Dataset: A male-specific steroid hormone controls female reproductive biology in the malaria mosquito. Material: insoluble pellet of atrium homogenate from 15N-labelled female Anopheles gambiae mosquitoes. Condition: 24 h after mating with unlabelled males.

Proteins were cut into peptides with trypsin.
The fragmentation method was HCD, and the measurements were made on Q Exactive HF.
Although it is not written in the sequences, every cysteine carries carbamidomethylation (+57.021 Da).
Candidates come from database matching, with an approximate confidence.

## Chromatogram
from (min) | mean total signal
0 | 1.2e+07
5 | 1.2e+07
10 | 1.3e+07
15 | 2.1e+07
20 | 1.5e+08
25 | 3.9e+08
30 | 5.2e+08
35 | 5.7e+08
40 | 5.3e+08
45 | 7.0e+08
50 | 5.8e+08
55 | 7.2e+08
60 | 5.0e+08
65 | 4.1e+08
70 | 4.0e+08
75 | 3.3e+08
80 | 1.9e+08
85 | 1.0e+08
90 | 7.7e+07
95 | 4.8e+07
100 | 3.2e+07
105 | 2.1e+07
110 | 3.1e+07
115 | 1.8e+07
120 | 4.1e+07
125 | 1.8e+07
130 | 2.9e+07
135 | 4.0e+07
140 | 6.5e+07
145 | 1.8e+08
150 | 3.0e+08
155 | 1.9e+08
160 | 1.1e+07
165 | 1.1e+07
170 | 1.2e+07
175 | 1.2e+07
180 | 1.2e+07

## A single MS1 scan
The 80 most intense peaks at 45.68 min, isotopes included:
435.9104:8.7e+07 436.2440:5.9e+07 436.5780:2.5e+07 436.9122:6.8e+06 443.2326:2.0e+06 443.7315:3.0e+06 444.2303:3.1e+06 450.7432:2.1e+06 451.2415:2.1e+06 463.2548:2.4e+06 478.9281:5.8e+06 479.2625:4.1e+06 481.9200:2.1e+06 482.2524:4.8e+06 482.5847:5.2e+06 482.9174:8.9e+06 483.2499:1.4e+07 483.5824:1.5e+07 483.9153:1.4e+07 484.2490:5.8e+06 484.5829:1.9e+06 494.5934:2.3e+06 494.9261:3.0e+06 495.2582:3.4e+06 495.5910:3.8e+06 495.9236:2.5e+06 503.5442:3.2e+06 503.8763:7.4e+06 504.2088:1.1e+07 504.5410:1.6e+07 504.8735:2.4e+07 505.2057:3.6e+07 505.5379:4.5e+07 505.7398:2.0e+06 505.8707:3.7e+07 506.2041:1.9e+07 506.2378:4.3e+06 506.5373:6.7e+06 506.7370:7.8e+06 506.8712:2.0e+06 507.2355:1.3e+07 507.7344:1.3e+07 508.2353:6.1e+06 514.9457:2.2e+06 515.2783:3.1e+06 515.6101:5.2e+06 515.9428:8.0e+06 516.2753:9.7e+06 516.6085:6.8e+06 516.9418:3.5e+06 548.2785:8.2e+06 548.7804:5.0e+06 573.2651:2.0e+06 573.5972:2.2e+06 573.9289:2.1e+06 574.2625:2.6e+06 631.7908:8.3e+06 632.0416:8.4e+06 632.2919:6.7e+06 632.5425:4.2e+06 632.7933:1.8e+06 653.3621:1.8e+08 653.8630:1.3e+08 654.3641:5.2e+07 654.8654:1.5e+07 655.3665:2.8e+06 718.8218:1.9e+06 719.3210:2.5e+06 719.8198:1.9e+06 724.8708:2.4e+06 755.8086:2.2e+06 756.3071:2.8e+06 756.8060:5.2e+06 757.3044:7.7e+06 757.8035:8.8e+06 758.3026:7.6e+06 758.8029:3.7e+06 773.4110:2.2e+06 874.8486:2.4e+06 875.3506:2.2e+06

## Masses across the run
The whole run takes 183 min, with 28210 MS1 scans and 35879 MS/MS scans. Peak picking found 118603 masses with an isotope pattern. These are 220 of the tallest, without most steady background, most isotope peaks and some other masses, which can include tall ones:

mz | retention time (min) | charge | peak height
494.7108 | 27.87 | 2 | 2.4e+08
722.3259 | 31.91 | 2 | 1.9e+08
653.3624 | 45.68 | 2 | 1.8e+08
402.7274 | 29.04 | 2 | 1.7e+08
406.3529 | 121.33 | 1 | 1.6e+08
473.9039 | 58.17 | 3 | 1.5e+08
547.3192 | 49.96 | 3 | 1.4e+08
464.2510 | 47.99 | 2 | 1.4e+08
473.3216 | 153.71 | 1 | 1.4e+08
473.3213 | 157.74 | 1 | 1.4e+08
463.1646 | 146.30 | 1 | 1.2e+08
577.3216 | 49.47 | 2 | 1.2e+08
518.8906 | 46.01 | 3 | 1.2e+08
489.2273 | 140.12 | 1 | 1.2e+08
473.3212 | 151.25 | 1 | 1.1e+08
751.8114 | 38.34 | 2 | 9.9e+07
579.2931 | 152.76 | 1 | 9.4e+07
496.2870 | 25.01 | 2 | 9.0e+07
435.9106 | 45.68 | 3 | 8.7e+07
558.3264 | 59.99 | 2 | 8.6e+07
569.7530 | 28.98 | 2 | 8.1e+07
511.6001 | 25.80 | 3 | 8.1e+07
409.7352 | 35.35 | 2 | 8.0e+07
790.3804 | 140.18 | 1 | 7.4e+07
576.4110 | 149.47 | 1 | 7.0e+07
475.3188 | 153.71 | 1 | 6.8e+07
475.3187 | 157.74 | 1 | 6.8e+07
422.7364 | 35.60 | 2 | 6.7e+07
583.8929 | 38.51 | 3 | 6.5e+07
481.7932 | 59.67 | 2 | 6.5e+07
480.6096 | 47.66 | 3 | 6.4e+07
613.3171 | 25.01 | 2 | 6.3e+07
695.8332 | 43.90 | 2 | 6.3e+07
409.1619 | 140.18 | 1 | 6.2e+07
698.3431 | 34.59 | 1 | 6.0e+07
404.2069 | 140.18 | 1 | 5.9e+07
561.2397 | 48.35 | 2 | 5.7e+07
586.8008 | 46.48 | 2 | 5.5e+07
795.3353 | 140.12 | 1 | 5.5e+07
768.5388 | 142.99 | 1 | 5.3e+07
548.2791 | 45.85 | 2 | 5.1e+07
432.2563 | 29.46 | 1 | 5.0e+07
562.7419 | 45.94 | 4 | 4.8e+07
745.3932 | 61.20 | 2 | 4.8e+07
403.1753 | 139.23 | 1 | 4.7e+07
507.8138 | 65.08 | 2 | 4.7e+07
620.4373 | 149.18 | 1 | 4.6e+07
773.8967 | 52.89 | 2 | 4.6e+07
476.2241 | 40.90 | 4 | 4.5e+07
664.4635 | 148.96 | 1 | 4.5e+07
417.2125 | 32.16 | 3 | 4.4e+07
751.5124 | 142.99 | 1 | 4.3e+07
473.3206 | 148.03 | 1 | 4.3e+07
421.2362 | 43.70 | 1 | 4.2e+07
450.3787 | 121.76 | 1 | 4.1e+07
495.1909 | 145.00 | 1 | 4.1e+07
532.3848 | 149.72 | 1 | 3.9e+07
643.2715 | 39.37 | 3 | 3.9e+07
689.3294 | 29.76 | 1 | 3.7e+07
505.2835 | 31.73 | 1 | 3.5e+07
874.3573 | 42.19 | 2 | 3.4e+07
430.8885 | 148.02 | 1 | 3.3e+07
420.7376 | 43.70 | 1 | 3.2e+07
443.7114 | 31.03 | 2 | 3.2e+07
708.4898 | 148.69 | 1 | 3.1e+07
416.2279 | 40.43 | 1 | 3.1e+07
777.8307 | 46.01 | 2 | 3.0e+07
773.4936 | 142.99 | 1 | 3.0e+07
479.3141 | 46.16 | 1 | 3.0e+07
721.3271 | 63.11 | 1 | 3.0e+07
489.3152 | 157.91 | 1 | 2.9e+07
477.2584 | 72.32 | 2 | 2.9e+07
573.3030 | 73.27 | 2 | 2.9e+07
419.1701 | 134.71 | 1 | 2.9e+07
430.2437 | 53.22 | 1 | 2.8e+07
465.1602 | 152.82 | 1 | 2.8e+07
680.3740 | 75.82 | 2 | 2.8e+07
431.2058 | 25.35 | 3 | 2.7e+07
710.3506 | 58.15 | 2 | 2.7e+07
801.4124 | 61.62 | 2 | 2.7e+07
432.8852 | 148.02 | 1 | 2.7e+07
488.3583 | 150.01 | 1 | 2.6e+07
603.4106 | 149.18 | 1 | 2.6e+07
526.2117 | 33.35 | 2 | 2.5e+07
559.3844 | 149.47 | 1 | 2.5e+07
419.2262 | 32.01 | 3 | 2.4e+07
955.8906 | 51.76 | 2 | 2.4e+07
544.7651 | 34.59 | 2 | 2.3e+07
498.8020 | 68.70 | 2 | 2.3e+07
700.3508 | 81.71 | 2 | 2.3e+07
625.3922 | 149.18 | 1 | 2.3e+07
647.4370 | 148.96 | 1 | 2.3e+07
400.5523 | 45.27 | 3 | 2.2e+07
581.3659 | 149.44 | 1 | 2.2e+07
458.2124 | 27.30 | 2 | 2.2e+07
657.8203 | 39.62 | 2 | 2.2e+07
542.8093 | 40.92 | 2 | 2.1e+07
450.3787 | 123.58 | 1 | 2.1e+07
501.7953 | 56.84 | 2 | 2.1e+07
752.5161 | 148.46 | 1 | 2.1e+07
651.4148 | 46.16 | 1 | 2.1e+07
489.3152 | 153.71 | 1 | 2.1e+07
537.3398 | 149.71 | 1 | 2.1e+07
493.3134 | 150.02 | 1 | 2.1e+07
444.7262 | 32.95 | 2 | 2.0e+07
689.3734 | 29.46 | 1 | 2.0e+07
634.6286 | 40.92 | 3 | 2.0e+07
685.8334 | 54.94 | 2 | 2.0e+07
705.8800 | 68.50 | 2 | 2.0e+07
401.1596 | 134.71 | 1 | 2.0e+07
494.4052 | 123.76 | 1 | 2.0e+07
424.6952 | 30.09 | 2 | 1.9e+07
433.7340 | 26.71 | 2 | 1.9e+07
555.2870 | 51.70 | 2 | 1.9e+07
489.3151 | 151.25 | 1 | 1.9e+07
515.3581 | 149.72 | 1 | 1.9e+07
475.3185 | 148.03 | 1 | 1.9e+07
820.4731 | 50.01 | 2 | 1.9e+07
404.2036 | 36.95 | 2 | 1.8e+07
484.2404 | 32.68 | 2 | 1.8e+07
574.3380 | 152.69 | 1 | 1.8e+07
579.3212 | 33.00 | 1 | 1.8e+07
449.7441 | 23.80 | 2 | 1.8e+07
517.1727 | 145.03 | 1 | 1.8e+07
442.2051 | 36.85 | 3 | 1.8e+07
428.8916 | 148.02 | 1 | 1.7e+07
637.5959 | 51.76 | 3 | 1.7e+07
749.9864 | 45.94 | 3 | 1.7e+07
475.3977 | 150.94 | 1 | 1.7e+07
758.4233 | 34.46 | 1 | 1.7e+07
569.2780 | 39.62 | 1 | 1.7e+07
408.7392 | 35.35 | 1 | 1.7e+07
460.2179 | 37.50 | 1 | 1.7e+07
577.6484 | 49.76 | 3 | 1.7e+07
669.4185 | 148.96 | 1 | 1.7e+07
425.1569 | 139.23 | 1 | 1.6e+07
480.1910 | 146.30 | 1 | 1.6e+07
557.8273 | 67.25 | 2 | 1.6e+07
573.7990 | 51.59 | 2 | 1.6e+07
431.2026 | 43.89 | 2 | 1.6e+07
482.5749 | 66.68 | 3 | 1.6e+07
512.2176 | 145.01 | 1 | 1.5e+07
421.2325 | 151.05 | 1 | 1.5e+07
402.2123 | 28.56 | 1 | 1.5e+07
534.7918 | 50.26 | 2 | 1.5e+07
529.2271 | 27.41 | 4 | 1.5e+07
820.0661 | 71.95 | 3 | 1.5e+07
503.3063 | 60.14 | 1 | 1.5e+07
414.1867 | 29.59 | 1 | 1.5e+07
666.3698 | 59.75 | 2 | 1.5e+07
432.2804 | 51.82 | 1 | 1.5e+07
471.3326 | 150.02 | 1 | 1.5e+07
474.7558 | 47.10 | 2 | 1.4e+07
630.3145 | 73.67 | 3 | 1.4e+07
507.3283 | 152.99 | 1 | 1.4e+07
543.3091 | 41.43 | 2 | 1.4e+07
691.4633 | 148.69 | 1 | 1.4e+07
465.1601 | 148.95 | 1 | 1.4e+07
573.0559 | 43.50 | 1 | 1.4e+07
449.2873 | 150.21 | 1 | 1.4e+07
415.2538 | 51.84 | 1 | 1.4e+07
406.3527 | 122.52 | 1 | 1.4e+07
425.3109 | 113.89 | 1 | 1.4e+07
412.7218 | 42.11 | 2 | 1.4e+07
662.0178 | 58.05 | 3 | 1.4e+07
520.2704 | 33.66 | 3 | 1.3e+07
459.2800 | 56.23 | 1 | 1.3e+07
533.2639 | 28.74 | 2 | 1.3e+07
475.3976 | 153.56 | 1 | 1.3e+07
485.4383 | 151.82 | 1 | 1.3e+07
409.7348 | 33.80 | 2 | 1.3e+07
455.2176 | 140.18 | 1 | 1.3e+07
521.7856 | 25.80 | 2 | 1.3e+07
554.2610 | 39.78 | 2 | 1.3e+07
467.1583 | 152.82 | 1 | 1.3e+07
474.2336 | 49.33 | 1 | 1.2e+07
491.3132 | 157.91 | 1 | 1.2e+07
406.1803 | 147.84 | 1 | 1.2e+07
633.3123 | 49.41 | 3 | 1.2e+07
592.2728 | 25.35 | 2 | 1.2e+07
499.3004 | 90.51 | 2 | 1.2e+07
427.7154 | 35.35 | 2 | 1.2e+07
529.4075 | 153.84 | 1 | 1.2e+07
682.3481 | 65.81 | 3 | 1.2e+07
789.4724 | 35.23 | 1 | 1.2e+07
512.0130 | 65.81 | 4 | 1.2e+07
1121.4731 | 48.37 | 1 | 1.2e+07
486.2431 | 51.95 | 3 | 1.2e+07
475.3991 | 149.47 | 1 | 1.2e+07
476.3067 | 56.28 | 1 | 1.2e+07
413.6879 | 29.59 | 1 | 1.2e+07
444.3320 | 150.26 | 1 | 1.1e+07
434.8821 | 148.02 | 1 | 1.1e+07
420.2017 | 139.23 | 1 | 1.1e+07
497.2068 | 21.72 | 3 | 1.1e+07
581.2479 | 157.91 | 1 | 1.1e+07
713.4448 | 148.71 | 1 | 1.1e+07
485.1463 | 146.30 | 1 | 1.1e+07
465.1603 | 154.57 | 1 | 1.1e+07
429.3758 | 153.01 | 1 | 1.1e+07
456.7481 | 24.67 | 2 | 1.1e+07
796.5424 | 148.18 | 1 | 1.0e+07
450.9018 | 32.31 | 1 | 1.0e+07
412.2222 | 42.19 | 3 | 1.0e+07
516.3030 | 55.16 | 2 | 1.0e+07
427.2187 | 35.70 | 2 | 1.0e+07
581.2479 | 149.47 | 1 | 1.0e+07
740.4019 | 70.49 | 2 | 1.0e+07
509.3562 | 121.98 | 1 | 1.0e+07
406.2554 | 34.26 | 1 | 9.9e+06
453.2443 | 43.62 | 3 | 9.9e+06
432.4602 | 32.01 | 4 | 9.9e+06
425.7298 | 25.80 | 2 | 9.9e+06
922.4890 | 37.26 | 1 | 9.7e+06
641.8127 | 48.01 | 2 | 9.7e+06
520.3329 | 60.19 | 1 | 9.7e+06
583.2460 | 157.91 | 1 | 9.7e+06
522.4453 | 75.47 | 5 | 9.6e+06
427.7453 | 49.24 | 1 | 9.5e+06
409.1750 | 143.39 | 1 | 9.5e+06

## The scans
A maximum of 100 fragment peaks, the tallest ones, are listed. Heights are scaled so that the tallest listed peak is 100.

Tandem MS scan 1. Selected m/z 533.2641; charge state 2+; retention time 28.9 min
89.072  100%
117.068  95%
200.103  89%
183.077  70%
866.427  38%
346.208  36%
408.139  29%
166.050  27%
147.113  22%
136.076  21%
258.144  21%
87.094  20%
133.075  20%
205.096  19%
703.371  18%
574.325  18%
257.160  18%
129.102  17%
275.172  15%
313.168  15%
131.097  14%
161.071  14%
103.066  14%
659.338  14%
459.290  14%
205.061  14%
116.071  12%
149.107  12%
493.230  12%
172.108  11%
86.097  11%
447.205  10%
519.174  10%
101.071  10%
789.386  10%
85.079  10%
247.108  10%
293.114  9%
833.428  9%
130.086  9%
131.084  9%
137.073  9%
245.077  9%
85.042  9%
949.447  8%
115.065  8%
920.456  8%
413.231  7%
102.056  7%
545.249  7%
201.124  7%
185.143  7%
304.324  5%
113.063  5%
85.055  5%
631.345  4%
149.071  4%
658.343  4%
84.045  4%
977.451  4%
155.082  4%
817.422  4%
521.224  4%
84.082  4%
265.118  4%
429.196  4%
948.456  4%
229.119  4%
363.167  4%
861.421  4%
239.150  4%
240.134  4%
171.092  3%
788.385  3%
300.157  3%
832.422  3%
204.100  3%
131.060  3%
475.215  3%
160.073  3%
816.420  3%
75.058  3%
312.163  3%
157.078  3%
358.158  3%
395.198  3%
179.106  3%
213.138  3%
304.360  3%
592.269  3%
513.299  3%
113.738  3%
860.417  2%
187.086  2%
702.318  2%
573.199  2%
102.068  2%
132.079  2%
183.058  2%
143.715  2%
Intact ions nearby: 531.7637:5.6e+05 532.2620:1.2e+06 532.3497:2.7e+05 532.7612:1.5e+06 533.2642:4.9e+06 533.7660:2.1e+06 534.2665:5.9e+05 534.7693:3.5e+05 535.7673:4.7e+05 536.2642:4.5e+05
ID: AQYEDIAQK (very high)
From: Keratin, type II cytoskeletal 1 (KRT1, P04264, Homo sapiens) (or a close relative), a common contaminant
What each peak is: 84.045: immonium E-H2O; 84.082: immonium K-NH3; 86.097: immonium L/I; 101.071: immonium Q; 102.056: immonium E; 129.102: y1-H2O; 130.086: y1-NH3; 136.076: immonium Y; 147.113: y1; 172.108: a2; 183.077: b2-NH3; 200.103: b2; 257.160: y2-H2O; 258.144: y2-NH3; 275.172: y2; 300.157: internal DIA; 346.208: y3; 363.167: b3; 408.139: internal YED; 429.196: internal EDIA; 459.290: y4; 521.224: internal YEDI; 574.325: y5; 702.318: b6-H2O; 703.371: y6; 866.427: y7; 977.451: y8-NH3

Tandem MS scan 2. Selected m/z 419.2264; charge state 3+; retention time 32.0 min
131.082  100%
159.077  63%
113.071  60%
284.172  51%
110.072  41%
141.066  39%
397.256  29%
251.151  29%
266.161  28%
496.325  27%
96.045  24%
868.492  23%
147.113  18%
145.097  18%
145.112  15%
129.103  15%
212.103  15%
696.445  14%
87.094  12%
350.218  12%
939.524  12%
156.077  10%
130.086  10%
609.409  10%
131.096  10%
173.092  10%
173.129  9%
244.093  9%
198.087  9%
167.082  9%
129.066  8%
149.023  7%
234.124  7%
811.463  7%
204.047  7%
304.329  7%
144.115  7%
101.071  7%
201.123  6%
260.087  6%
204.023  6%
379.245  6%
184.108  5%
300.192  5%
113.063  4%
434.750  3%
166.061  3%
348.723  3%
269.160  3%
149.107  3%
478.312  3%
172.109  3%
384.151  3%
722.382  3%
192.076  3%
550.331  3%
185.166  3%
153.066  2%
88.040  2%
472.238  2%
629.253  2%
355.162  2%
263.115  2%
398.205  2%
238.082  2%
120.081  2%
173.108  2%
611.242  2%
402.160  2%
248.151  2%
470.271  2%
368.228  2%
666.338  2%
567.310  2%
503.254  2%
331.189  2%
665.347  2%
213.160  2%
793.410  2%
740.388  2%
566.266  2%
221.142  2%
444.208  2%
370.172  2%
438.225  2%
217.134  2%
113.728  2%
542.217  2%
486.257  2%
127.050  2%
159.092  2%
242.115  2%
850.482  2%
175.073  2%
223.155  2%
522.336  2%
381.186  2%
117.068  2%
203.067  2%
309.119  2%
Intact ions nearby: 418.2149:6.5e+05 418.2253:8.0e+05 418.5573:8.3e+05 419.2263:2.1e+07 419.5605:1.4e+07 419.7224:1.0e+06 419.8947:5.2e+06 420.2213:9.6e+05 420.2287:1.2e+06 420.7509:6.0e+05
ID: GTGTAGDSLVLHK (very high)
From: AGAP007041-PA (1270061, Q7QIS4)
What each peak is: 88.040: immonium D; 101.071: internal AG-CO; 110.072: immonium H; 129.066: internal AG; 129.103: y1-H2O; 130.086: y1-NH3; 131.082: a2; 141.066: b2-H2O; 145.097: internal TA-CO; 147.113: y1; 159.077: b2; 173.092: internal TA; 173.129: internal SL-CO; 175.073: internal DS-CO; 185.166: internal LV-CO; 198.087: b3-H2O; 201.123: internal SL; 203.067: internal DS; 213.160: internal LV; 223.155: internal LH-CO; 244.093: internal AGD; 251.151: internal LH; 260.087: internal GDS; 266.161: y2-H2O; 284.172: y2; 300.192: internal SLV; 348.723: y6++; 350.218: internal VLH; 370.172: b5-H2O; 379.245: y3-H2O; 397.256: y3; 434.750: y8++; 470.271: y9++; 478.312: y4-H2O; 496.325: y4; 542.217: b7-H2O; 609.409: y5; 629.253: b8-H2O; 696.445: y6; 811.463: y7; 850.482: y8-H2O; 868.492: y8; 939.524: y9

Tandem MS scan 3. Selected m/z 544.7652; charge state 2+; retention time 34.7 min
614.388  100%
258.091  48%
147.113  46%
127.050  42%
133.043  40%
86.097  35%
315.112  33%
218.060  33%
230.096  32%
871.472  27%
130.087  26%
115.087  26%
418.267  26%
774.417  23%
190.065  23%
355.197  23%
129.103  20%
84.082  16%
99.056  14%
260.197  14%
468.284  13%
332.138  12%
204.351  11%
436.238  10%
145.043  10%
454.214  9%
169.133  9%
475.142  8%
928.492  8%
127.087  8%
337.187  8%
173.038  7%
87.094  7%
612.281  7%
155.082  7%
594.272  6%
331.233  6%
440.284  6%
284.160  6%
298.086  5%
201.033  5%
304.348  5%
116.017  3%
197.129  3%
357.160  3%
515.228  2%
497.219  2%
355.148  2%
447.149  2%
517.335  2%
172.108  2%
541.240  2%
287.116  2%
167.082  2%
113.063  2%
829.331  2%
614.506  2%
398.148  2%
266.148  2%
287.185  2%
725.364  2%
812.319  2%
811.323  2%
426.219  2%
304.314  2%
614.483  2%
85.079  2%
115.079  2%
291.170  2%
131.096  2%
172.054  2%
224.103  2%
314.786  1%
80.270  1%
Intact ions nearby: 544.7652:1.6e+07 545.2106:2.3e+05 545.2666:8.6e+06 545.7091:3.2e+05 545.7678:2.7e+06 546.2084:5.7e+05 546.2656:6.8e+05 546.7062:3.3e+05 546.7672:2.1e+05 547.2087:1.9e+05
ID: CGPCPVSAIK (very high)
From: Transglutaminase (AGAP009099, D2K8K8)
What each peak is: 84.082: immonium K-NH3; 86.097: immonium L/I; 127.087: internal GP-CO; 129.103: y1-H2O; 130.087: y1-NH3; 133.043: a1; 147.113: y1; 155.082: internal GP; 169.133: internal PV-CO; 190.065: a2; 197.129: internal PV; 218.060: b2; 230.096: internal PC-CO; 258.091: internal PC; 260.197: y2; 266.148: internal PVS-H2O; 284.160: internal PVS; 287.116: a3; 315.112: b3; 331.233: y3; 355.197: internal PVSA; 357.160: internal CPV; 418.267: y4; 436.238: y8++; 447.149: a4; 454.214: internal PCPV; 468.284: internal PVSAI; 475.142: b4; 517.335: y5; 541.240: internal PCPVS; 612.281: internal PCPVSA; 614.388: y6; 774.417: y7; 811.323: b8-H2O; 829.331: b8; 871.472: y8; 928.492: y9

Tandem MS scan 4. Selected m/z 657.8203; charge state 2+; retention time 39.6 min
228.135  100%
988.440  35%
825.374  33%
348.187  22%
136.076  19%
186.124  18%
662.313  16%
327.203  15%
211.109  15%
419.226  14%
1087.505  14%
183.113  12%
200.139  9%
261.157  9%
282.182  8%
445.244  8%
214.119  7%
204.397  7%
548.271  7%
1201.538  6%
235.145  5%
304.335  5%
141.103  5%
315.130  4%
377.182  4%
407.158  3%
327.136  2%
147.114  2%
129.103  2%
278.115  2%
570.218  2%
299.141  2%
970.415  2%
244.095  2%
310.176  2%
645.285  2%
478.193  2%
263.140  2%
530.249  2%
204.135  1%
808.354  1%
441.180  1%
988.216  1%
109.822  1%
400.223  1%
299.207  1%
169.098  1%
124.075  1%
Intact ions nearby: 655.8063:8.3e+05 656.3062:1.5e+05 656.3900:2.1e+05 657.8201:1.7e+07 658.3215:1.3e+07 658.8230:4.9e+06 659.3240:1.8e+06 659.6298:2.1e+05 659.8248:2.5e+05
ID: INVYYNEASGGK (very high)
From: Tubulin beta chain (A0A1S4GYS5)
What each peak is: 129.103: y1-H2O; 136.076: immonium Y; 147.114: y1; 186.124: y2-H2O; 200.139: a2; 204.135: y2; 211.109: b2-NH3; 214.119: internal NV; 228.135: b2; 235.145: internal VY-CO; 244.095: internal NE; 261.157: y3; 263.140: internal VY; 278.115: internal YN; 299.141: internal YY-CO; 299.207: a3; 310.176: b3-NH3; 315.130: internal NEA; 327.136: internal YY; 327.203: b3; 348.187: y4; 377.182: internal NVY; 407.158: internal YNE; 419.226: y5; 441.180: internal YYN; 478.193: internal YNEA; 548.271: y6; 570.218: internal YYNE; 645.285: y7-NH3; 662.313: y7; 808.354: y8-NH3; 825.374: y8; 988.440: y9; 1087.505: y10

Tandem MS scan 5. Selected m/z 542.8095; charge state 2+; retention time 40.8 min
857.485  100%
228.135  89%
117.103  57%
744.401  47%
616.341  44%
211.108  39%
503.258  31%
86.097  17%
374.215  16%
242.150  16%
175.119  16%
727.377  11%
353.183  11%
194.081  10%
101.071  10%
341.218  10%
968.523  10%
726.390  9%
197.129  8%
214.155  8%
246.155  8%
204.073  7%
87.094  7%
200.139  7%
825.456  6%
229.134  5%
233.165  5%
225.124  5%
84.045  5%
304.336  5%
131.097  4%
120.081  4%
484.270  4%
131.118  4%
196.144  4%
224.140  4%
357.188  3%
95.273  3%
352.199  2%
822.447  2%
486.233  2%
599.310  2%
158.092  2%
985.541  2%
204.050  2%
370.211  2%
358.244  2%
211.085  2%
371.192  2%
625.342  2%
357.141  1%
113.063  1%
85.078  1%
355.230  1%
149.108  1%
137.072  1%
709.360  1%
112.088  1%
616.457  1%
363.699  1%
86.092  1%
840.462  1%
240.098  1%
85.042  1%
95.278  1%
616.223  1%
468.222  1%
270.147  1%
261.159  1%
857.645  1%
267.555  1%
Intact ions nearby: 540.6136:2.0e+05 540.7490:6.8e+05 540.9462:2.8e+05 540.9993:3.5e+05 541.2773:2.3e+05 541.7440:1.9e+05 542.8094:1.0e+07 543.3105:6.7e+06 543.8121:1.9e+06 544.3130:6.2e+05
ID: VQLQIEQAR (very high)
From: Plugin (AGAP009368, D2K8K7)
What each peak is: 84.045: immonium E-H2O; 86.097: immonium L/I; 101.071: immonium Q; 112.088: immonium R-NH3; 158.092: y1-NH3; 175.119: y1; 200.139: a2; 211.108: b2-NH3; 214.155: internal QL-CO; 228.135: b2; 242.150: internal QL; 246.155: y2; 341.218: b3; 353.183: internal QIE-H2O; 357.188: y3-NH3; 363.699: y6-H2O++; 370.211: internal QLQ; 371.192: internal QIE; 374.215: y3; 484.270: y8-H2O++; 486.233: y4-NH3; 503.258: y4; 599.310: y5-NH3; 616.341: y5; 726.390: y6-H2O; 727.377: y6-NH3; 744.401: y6; 840.462: y7-NH3; 857.485: y7; 968.523: y8-NH3; 985.541: y8

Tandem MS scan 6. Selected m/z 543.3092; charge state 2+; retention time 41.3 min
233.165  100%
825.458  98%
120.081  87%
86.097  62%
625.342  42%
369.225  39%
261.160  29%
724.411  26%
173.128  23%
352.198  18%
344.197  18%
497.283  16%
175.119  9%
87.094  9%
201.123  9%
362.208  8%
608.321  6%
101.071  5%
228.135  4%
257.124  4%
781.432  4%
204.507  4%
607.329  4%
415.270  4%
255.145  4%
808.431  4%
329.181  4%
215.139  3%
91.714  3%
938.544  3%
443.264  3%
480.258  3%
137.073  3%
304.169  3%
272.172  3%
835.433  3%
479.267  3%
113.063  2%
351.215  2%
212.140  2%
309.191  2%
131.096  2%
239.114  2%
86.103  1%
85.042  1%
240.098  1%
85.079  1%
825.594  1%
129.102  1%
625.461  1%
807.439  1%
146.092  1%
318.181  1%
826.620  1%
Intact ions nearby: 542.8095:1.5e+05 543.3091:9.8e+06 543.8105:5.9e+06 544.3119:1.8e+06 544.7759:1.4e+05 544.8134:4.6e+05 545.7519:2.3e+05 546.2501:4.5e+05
ID: FITVQQPPR (very high)
From: Ultrahigh sulfur keratin-associated protein (A0A903XL31)
What each peak is: 86.097: immonium L/I; 101.071: immonium Q; 120.081: immonium F; 173.128: internal TV-CO; 175.119: y1; 201.123: internal TV; 215.139: internal IT; 228.135: internal VQ; 233.165: a2; 255.145: y2-NH3; 257.124: internal QQ; 261.160: b2; 272.172: y2; 329.181: internal TVQ; 344.197: b3-H2O; 351.215: y3-H2O; 352.198: y3-NH3; 362.208: b3; 369.225: y3; 443.264: b4-H2O; 480.258: y4-NH3; 497.283: y4; 608.321: y5-NH3; 625.342: y5; 724.411: y6; 808.431: y7-NH3; 825.458: y7; 938.544: y8

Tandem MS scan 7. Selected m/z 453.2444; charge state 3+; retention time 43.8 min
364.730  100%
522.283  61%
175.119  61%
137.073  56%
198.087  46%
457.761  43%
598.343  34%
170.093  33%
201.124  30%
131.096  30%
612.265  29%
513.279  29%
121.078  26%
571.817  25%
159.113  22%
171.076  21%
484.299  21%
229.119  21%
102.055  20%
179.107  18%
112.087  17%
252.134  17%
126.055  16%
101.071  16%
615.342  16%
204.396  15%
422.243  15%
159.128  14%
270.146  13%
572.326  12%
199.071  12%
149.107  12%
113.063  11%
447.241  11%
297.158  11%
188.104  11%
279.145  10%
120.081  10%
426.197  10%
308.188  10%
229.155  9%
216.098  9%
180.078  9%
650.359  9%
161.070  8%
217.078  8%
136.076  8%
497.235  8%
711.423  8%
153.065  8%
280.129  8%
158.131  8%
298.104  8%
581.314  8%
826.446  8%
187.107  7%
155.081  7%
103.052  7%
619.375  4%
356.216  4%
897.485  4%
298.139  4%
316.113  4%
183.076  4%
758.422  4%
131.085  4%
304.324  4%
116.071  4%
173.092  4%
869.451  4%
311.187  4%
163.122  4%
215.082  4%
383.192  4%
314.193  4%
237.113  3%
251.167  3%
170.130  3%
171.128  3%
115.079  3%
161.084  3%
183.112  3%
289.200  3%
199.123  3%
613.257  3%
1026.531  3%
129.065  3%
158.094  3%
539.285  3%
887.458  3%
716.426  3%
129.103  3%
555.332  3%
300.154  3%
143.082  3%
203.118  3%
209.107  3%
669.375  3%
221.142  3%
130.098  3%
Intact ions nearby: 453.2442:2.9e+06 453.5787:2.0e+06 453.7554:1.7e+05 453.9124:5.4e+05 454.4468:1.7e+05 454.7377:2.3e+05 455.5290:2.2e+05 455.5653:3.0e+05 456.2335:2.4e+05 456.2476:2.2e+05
ID: QSVEADINGLRR (very high)
From: Keratin, type I cytoskeletal 10 (KRT10, P13645, Homo sapiens) (or a close relative), a common contaminant
What each peak is: 101.071: a1; 102.055: immonium E; 112.087: immonium R-NH3; 158.094: y1-NH3; 159.113: internal SV-CO; 175.119: y1; 187.107: internal SV; 188.104: a2; 198.087: b2-H2O; 199.071: b2-NH3; 201.124: internal VE-CO; 216.098: b2; 229.119: internal VE; 251.167: y4++; 297.158: b3-H2O; 298.104: internal EAD-H2O; 298.139: b3-NH3; 300.154: internal VEA; 308.188: y5++; 314.193: y2-NH3; 316.113: internal EAD; 356.216: y6-NH3++; 364.730: y6++; 422.243: y7++; 426.197: b4-H2O; 447.241: parent-H2O+++; 457.761: y8++; 484.299: y4-NH3; 497.235: b5-H2O; 513.279: y9-H2O++; 522.283: y9++; 571.817: y10++; 598.343: y5-NH3; 612.265: b6-H2O; 711.423: y6-NH3; 826.446: y7-NH3; 897.485: y8-NH3; 1026.531: y9-NH3

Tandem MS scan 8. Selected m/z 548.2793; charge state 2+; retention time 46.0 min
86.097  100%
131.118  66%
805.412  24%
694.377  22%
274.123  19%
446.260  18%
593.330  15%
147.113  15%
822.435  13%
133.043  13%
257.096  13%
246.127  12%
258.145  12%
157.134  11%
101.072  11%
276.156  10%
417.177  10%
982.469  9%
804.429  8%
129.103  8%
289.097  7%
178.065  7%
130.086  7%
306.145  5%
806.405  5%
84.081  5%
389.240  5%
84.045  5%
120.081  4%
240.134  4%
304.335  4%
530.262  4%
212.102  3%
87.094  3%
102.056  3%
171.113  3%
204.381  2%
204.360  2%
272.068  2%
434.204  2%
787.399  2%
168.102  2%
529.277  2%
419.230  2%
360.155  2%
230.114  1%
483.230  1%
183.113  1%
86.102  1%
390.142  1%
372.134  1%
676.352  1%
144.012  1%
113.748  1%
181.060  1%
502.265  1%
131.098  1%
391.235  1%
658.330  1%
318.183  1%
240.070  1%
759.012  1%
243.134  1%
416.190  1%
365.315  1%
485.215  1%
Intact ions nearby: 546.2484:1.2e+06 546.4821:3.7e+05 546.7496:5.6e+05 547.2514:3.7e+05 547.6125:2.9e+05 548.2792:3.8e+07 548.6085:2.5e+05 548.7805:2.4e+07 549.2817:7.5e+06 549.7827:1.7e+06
ID: LCQTFGLEK (very high)
From: AGAP009356-PA (AgaP_AGAP009356, Q7QGE3)
What each peak is: 84.045: immonium E-H2O; 84.081: immonium K-NH3; 86.097: immonium L/I; 101.072: immonium Q; 102.056: immonium E; 120.081: immonium F; 129.103: y1-H2O; 130.086: y1-NH3; 133.043: immonium C(cam); 147.113: y1; 171.113: internal GL; 212.102: internal QT-H2O; 230.114: internal QT; 243.134: internal LE; 246.127: a2; 258.145: y2-H2O; 274.123: b2; 276.156: y2; 289.097: internal CQ; 306.145: internal TFG; 318.183: internal FGL; 372.134: internal CQT-H2O; 389.240: y3; 390.142: internal CQT; 419.230: internal TFGL; 434.204: internal QTFG; 446.260: y4; 485.215: b4-H2O; 593.330: y5; 694.377: y6; 804.429: y7-H2O; 805.412: y7-NH3; 822.435: y7; 982.469: y8

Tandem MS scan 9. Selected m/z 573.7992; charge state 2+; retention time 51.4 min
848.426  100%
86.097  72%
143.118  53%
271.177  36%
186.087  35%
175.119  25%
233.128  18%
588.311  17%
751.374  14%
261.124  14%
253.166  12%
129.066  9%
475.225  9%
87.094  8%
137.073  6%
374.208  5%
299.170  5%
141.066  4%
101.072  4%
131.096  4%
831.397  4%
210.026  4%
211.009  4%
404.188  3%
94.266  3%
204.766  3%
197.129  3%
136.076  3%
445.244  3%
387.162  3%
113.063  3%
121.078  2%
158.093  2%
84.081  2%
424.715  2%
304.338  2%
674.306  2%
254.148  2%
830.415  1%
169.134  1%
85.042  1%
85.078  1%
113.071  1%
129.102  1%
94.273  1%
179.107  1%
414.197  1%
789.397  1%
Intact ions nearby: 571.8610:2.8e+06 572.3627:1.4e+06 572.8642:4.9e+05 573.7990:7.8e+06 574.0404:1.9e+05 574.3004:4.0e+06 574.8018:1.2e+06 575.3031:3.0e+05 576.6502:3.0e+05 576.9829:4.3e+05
ID: GAGIPYLANDR (very high)
From: Cytosol aminopeptidase (A0A1S4GWM4)
What each peak is: 86.097: immonium L/I; 101.072: a2; 129.066: b2; 136.076: immonium Y; 158.093: a3; 175.119: y1; 186.087: b3; 233.128: internal PY-CO; 261.124: internal PY; 271.177: a4; 299.170: b4; 374.208: internal IPY; 387.162: y3-NH3; 404.188: y3; 414.197: internal LAND; 424.715: y7++; 445.244: internal PYLA; 475.225: y4; 588.311: y5; 751.374: y6; 830.415: y7-H2O; 831.397: y7-NH3; 848.426: y7

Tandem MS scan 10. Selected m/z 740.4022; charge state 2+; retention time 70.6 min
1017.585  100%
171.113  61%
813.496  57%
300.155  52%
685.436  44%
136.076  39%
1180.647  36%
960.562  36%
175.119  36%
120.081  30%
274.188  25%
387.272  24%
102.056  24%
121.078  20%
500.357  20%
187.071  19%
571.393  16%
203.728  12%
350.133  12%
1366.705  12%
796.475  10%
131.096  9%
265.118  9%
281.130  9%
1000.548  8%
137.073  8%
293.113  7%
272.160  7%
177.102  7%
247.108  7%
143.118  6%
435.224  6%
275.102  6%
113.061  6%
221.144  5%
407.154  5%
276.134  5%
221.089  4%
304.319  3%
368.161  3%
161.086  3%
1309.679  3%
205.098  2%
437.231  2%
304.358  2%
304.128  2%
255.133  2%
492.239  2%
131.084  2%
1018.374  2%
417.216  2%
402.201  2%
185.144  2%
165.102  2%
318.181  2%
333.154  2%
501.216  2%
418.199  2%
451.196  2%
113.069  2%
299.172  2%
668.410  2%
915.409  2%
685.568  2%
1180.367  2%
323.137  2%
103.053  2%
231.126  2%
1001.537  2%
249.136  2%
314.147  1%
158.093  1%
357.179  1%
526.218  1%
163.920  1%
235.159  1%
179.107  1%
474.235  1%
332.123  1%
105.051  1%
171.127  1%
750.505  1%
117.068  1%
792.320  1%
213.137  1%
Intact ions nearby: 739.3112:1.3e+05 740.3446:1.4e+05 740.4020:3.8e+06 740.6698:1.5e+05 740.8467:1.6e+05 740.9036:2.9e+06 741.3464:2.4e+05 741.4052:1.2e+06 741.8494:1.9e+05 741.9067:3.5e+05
ID: LGEYGFQNALIVR (very high)
From: Albumin (ALB, P02769, Bos taurus), a common contaminant
What each peak is: 102.056: immonium E; 120.081: immonium F; 136.076: immonium Y; 143.118: a2; 158.093: y1-NH3; 171.113: b2; 175.119: y1; 177.102: internal GF-CO; 187.071: internal GE; 205.098: internal GF; 265.118: internal EY-CO; 272.160: a3; 274.188: y2; 275.102: internal EY-H2O; 276.134: internal FQ; 293.113: internal EY; 299.172: internal NAL; 300.155: b3; 314.147: internal QNA; 332.123: internal GEY-H2O; 333.154: internal GFQ; 350.133: internal GEY; 368.161: internal YGF; 387.272: y3; 407.154: internal GEYG; 500.357: y4; 571.393: y5; 668.410: y6-NH3; 685.436: y6; 796.475: y7-NH3; 813.496: y7; 960.562: y8; 1017.585: y9; 1180.647: y10; 1309.679: y11; 1366.705: y12

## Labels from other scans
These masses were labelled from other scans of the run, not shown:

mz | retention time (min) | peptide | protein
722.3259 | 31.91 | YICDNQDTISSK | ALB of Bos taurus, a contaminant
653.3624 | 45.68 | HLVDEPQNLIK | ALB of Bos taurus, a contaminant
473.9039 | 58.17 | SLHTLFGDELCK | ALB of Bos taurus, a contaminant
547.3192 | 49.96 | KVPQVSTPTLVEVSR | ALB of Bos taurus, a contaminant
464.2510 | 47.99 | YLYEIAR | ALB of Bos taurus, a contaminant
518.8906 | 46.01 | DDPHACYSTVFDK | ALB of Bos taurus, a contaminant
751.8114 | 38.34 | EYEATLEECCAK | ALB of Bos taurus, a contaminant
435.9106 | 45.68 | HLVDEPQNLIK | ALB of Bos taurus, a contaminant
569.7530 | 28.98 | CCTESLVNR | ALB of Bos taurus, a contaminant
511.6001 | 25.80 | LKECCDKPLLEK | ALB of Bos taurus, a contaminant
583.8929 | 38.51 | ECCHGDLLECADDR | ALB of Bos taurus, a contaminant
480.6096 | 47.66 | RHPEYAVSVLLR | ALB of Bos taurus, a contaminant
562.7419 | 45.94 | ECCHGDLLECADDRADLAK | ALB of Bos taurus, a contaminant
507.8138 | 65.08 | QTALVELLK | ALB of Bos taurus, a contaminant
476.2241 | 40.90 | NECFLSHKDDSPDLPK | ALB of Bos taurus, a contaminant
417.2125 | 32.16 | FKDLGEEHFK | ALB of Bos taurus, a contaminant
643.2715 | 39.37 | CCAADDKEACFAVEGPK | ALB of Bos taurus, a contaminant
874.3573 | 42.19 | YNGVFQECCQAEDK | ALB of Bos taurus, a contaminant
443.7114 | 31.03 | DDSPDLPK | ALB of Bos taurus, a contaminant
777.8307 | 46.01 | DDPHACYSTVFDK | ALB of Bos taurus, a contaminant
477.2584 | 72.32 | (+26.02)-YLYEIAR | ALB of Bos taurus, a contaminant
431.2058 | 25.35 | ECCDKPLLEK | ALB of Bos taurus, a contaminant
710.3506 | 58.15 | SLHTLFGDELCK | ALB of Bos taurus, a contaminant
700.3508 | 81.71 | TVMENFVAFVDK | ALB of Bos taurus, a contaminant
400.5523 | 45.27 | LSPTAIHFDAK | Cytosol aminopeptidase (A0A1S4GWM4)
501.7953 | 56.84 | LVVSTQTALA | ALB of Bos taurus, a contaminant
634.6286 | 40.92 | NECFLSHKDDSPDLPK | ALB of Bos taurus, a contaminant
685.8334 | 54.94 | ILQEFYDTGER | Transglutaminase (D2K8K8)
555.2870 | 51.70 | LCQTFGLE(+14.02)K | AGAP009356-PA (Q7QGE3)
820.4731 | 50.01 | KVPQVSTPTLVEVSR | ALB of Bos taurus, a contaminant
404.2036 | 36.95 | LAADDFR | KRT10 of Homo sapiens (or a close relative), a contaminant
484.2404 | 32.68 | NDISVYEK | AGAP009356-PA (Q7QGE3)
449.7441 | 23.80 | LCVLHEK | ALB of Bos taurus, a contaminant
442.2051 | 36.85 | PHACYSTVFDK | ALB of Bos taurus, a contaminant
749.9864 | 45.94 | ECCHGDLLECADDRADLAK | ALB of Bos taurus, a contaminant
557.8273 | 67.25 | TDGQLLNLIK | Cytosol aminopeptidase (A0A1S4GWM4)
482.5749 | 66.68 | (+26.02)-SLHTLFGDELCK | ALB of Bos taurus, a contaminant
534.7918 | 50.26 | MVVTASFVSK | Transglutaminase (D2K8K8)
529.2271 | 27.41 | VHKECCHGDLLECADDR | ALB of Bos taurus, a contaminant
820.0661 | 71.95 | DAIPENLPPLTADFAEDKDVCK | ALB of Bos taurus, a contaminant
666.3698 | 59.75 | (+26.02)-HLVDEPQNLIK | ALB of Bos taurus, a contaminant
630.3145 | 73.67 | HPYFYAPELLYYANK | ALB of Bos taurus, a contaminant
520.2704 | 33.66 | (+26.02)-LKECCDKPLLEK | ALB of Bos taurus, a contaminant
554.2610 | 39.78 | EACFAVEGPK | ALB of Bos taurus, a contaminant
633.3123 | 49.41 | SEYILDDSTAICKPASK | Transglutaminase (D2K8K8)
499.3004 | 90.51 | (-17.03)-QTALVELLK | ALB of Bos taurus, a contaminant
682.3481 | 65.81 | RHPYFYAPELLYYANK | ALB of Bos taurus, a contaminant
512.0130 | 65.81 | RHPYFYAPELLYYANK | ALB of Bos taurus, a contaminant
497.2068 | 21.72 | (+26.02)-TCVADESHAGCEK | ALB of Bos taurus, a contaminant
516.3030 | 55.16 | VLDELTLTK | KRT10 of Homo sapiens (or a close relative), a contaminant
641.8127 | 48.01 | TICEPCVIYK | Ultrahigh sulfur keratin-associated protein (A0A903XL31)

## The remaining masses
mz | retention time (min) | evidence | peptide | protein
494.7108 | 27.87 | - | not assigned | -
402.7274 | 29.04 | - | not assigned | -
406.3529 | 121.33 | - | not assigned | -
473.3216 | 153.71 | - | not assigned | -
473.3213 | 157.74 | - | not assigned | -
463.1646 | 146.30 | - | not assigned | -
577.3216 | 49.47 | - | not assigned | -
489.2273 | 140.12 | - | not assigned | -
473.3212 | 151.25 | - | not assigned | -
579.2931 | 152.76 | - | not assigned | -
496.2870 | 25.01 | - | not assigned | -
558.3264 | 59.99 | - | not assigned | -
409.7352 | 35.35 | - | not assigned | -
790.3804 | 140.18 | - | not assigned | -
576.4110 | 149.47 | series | probably a PEG-type polymer or detergent, one of a series 44.026 Da apart in neutral mass | -
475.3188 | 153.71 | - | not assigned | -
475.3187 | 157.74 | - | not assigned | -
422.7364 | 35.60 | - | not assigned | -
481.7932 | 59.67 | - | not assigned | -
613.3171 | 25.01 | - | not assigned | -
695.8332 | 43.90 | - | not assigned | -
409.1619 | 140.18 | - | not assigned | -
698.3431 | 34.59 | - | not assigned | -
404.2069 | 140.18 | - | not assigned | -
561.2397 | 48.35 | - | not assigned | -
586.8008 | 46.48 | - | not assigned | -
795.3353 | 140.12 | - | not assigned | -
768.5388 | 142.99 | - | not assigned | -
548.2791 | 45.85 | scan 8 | LCQTFGLEK | AGAP009356-PA (Q7QGE3)
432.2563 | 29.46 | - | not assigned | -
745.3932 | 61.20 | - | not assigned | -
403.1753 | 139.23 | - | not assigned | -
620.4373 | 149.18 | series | probably a PEG-type polymer or detergent, one of a series 44.026 Da apart in neutral mass | -
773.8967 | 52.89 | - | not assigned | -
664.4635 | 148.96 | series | probably a PEG-type polymer or detergent, one of a series 44.026 Da apart in neutral mass | -
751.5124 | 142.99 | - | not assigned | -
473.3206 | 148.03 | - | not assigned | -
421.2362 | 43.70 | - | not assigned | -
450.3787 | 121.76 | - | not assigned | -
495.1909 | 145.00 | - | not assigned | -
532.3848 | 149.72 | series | probably a PEG-type polymer or detergent, one of a series 44.026 Da apart in neutral mass | -
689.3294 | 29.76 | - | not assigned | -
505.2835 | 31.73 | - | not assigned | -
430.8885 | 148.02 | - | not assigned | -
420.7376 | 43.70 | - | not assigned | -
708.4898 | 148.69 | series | probably a PEG-type polymer or detergent, one of a series 44.026 Da apart in neutral mass | -
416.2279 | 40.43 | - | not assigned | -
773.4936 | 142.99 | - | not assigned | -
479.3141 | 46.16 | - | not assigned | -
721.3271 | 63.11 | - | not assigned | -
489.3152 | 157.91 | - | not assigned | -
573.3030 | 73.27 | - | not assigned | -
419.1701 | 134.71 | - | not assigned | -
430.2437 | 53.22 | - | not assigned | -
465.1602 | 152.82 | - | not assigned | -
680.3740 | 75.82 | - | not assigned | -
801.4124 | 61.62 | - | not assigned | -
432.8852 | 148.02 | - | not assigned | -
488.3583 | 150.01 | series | probably a PEG-type polymer or detergent, one of a series 44.026 Da apart in neutral mass | -
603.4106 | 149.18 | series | probably a PEG-type polymer or detergent, one of a series 44.026 Da apart in neutral mass | -
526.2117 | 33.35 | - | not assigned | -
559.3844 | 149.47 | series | probably a PEG-type polymer or detergent, one of a series 44.026 Da apart in neutral mass | -
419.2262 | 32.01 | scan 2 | GTGTAGDSLVLHK | AGAP007041-PA (Q7QIS4)
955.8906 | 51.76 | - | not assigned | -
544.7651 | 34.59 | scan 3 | CGPCPVSAIK | Transglutaminase (D2K8K8)
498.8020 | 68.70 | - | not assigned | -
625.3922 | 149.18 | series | probably a PEG-type polymer or detergent, one of a series 44.026 Da apart in neutral mass | -
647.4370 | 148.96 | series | probably a PEG-type polymer or detergent, one of a series 44.026 Da apart in neutral mass | -
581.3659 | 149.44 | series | probably a PEG-type polymer or detergent, one of a series 44.026 Da apart in neutral mass | -
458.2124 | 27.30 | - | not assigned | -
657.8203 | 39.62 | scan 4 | INVYYNEASGGK | Tubulin beta chain (A0A1S4GYS5)
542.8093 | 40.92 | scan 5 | VQLQIEQAR | Plugin (D2K8K7)
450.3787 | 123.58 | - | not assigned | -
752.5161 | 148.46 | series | probably a PEG-type polymer or detergent, one of a series 44.026 Da apart in neutral mass | -
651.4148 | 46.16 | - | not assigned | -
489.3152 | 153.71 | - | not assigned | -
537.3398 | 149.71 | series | probably a PEG-type polymer or detergent, one of a series 44.026 Da apart in neutral mass | -
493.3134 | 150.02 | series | probably a PEG-type polymer or detergent, one of a series 44.026 Da apart in neutral mass | -
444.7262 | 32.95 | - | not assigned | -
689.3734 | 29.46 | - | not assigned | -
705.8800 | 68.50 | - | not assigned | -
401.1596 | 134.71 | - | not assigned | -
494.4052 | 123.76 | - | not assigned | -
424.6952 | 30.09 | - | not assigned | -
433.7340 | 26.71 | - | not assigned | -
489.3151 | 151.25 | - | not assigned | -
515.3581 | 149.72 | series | probably a PEG-type polymer or detergent, one of a series 44.026 Da apart in neutral mass | -
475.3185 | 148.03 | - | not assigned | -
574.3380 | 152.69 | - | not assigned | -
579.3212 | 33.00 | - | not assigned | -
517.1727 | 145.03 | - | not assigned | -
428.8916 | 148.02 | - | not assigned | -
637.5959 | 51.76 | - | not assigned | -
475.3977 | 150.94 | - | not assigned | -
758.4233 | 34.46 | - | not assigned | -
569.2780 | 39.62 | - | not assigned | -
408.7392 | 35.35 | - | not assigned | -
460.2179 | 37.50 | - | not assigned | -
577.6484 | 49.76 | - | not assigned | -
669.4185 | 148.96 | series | probably a PEG-type polymer or detergent, one of a series 44.026 Da apart in neutral mass | -
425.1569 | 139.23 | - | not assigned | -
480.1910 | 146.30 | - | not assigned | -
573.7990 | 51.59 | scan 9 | GAGIPYLANDR | Cytosol aminopeptidase (A0A1S4GWM4)
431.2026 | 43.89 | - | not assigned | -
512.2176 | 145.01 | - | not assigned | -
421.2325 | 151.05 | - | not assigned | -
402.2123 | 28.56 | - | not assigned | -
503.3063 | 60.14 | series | probably a PEG-type polymer or detergent, one of a series 44.026 Da apart in neutral mass | -
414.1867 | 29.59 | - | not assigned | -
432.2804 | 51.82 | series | probably a PEG-type polymer or detergent, one of a series 44.026 Da apart in neutral mass | -
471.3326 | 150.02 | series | probably a PEG-type polymer or detergent, one of a series 44.026 Da apart in neutral mass | -
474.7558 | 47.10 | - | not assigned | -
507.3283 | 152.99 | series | probably a PEG-type polymer or detergent, one of a series 44.026 Da apart in neutral mass | -
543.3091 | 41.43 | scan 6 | FITVQQPPR | Ultrahigh sulfur keratin-associated protein (A0A903XL31)
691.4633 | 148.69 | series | probably a PEG-type polymer or detergent, one of a series 44.026 Da apart in neutral mass | -
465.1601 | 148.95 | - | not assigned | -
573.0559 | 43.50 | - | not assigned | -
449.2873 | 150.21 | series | probably a PEG-type polymer or detergent, one of a series 44.026 Da apart in neutral mass | -
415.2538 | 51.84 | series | probably a PEG-type polymer or detergent, one of a series 44.026 Da apart in neutral mass | -
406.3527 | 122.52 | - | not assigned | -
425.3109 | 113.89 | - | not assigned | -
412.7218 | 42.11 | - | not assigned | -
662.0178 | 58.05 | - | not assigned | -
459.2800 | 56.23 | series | probably a PEG-type polymer or detergent, one of a series 44.026 Da apart in neutral mass | -
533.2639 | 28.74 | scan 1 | AQYEDIAQK | KRT1 of Homo sapiens (or a close relative), a contaminant
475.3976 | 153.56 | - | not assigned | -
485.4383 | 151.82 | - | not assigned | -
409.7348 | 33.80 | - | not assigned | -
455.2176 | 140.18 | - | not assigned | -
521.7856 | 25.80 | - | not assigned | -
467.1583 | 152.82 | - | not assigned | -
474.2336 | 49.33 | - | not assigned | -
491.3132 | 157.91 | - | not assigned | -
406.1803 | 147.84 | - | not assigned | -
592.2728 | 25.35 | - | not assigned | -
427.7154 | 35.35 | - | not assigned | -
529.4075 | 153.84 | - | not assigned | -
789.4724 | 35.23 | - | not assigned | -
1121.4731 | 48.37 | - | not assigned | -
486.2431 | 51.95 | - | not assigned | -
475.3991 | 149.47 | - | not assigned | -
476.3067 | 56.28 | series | probably a PEG-type polymer or detergent, one of a series 44.026 Da apart in neutral mass | -
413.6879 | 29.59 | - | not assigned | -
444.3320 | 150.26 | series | probably a PEG-type polymer or detergent, one of a series 44.026 Da apart in neutral mass | -
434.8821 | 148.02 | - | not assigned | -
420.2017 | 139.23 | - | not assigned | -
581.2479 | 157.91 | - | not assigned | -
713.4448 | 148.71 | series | probably a PEG-type polymer or detergent, one of a series 44.026 Da apart in neutral mass | -
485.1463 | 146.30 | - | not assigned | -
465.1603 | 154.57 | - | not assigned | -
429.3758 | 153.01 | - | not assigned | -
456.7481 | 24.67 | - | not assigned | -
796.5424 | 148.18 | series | probably a PEG-type polymer or detergent, one of a series 44.026 Da apart in neutral mass | -
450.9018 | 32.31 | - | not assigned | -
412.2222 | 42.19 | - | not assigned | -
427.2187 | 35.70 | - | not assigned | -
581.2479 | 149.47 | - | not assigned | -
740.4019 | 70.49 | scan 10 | LGEYGFQNALIVR | ALB of Bos taurus, a contaminant
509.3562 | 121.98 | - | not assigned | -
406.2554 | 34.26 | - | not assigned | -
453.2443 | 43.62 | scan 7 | QSVEADINGLRR | KRT10 of Homo sapiens (or a close relative), a contaminant
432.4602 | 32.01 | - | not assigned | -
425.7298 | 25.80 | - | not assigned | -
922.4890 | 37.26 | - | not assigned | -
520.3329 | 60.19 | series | probably a PEG-type polymer or detergent, one of a series 44.026 Da apart in neutral mass | -
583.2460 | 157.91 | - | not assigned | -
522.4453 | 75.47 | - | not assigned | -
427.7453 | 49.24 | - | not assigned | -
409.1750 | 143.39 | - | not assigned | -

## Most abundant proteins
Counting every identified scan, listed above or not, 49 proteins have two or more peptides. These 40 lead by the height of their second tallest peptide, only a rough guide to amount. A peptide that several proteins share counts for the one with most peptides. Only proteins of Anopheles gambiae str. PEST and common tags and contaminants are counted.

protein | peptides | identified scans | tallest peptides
Albumin (ALB, P02769, Bos taurus), a common contaminant | 57 | 510 | 2.2e+08 1.9e+08 1.8e+08
Transglutaminase (AGAP009099, D2K8K8) | 25 | 89 | 2.3e+07 2.0e+07 1.5e+07
AGAP009356-PA (AgaP_AGAP009356, Q7QGE3) | 4 | 17 | 5.1e+07 1.8e+07 2.1e+06
Cytosol aminopeptidase (A0A1S4GWM4) | 17 | 68 | 2.2e+07 1.6e+07 1.6e+07
Plugin (AGAP009368, D2K8K7) | 15 | 61 | 2.1e+07 1.3e+07 4.9e+06
Keratin, type II cytoskeletal 1 (KRT1, P04264, Homo sapiens), a common contaminant | 24 | 64 | 1.3e+07 1.2e+07 1.2e+07
Keratin, type I cytoskeletal 10 (KRT10, P13645, Homo sapiens), a common contaminant | 23 | 57 | 1.8e+07 1.0e+07 9.9e+06
Ultrahigh sulfur keratin-associated protein (A0A903XL31) | 5 | 14 | 1.4e+07 9.7e+06 3.5e+06
Tubulin beta chain (A0A1S4GYS5) | 19 | 102 | 2.2e+07 8.3e+06 6.7e+06
Tubulin alpha chain (AgaP_AGAP010971, Q7PSI5) | 13 | 72 | 2.6e+07 8.0e+06 8.0e+06
Keratin, type I cytoskeletal 9 (KRT9, P35527, Homo sapiens), a common contaminant | 14 | 29 | 8.0e+06 7.5e+06 3.0e+06
Cytosol aminopeptidase (1281173, Q7PYI2) | 20 | 65 | 6.8e+06 5.6e+06 5.1e+06
AGAP003340-PA (5667483, A7UTC3) | 9 | 28 | 9.8e+06 4.7e+06 3.1e+06
Venom allergen-1 (1277030, Q7Q5I3) | 4 | 12 | 6.7e+06 4.5e+06 3.7e+06
AGAP007041-PA (1270061, Q7QIS4) | 6 | 23 | 2.4e+07 2.9e+06 1.9e+06
ATP synthase subunit alpha (1274812, Q7PHI8) | 10 | 18 | 3.7e+06 2.8e+06 2.5e+06
Ultrahigh sulfur keratin-associated protein (A0A903XN91) | 3 | 7 | 4.4e+06 2.8e+06 1.3e+06
Keratin, type II cytoskeletal 2 epidermal (KRT2, P35908, Homo sapiens), a common contaminant | 14 | 26 | 2.9e+06 2.7e+06 1.8e+06
ADP,ATP carrier protein 1 (AGAP006782, Q27238) | 8 | 14 | 3.4e+06 2.5e+06 2.3e+06
ATP synthase subunit beta (A0A1S4H8F8) | 10 | 16 | 3.1e+06 2.0e+06 1.9e+06
Glucosylceramidase (1281524, Q7PXX9) | 9 | 17 | 2.0e+06 1.8e+06 1.4e+06
AGAP006099-PA (1276772, Q7Q609) | 5 | 7 | 1.6e+06 1.4e+06 1.0e+06
Cytochrome c oxidase subunit 2 (COII, P34840) | 2 | 4 | 2.2e+06 1.4e+06
Trypsin (P00761, Sus scrofa), a common contaminant | 2 | 10 | 3.5e+07 1.3e+06
Glutamate dehydrogenase (1275909, Q7PPE1) | 10 | 16 | 1.2e+06 1.2e+06 1.2e+06
trypsin (A0A1S4HDP3) | 3 | 7 | 1.3e+06 1.1e+06 0
Keratin, type I cytoskeletal 14 (KRT14, P02533, Homo sapiens), a common contaminant | 5 | 6 | 2.2e+06 8.9e+05 5.1e+05
trypsin (3291691, Q5TQD6) | 4 | 7 | 1.1e+06 8.2e+05 7.3e+05
ABC-type glutathione-S-conjugate transporter (AgaP_AGAP008437, Q7PN35) | 5 | 8 | 8.2e+05 8.0e+05 7.4e+05
Glutamine synthetase (AgaP_AGAP008988, Q7PWF1) | 3 | 4 | 9.1e+05 7.7e+05 0
AGAP001620-PA (1281554, Q7PXV7) | 2 | 2 | 1.1e+06 7.1e+05
arginine kinase (1281083, Q7PYN5) | 4 | 6 | 1.3e+06 6.8e+05 3.1e+05
Peptidase_M14 domain-containing protein (A0A0E4G9I6) | 2 | 2 | 1.2e+06 6.8e+05
AGAP009833-PA (VDAC, Q8T4K0) | 3 | 3 | 1.5e+06 6.7e+05 0
Keratin, type II cytoskeletal 5 (KRT5, P13647, Homo sapiens), a common contaminant | 3 | 5 | 8.9e+05 5.6e+05 5.1e+05
AGAP005791-PA (1276457, Q7Q6K6) | 3 | 6 | 7.8e+05 5.4e+05 4.1e+05
Cytochrome c1, heme protein, mitochondrial (1270149, Q7QIL1) | 2 | 2 | 5.5e+05 4.9e+05
Keratin, type I cytoskeletal 16 (KRT16, P08779, Homo sapiens), a common contaminant | 3 | 3 | 4.7e+05 3.3e+05 2.9e+05
Cytochrome c oxidase subunit 5A, mitochondrial (AgaP_AGAP011159, Q7PSR9) | 2 | 2 | 7.9e+05 3.1e+05
Sodium/potassium-transporting ATPase subunit alpha (1273109, F5HKJ1) | 2 | 2 | 4.6e+05 2.6e+05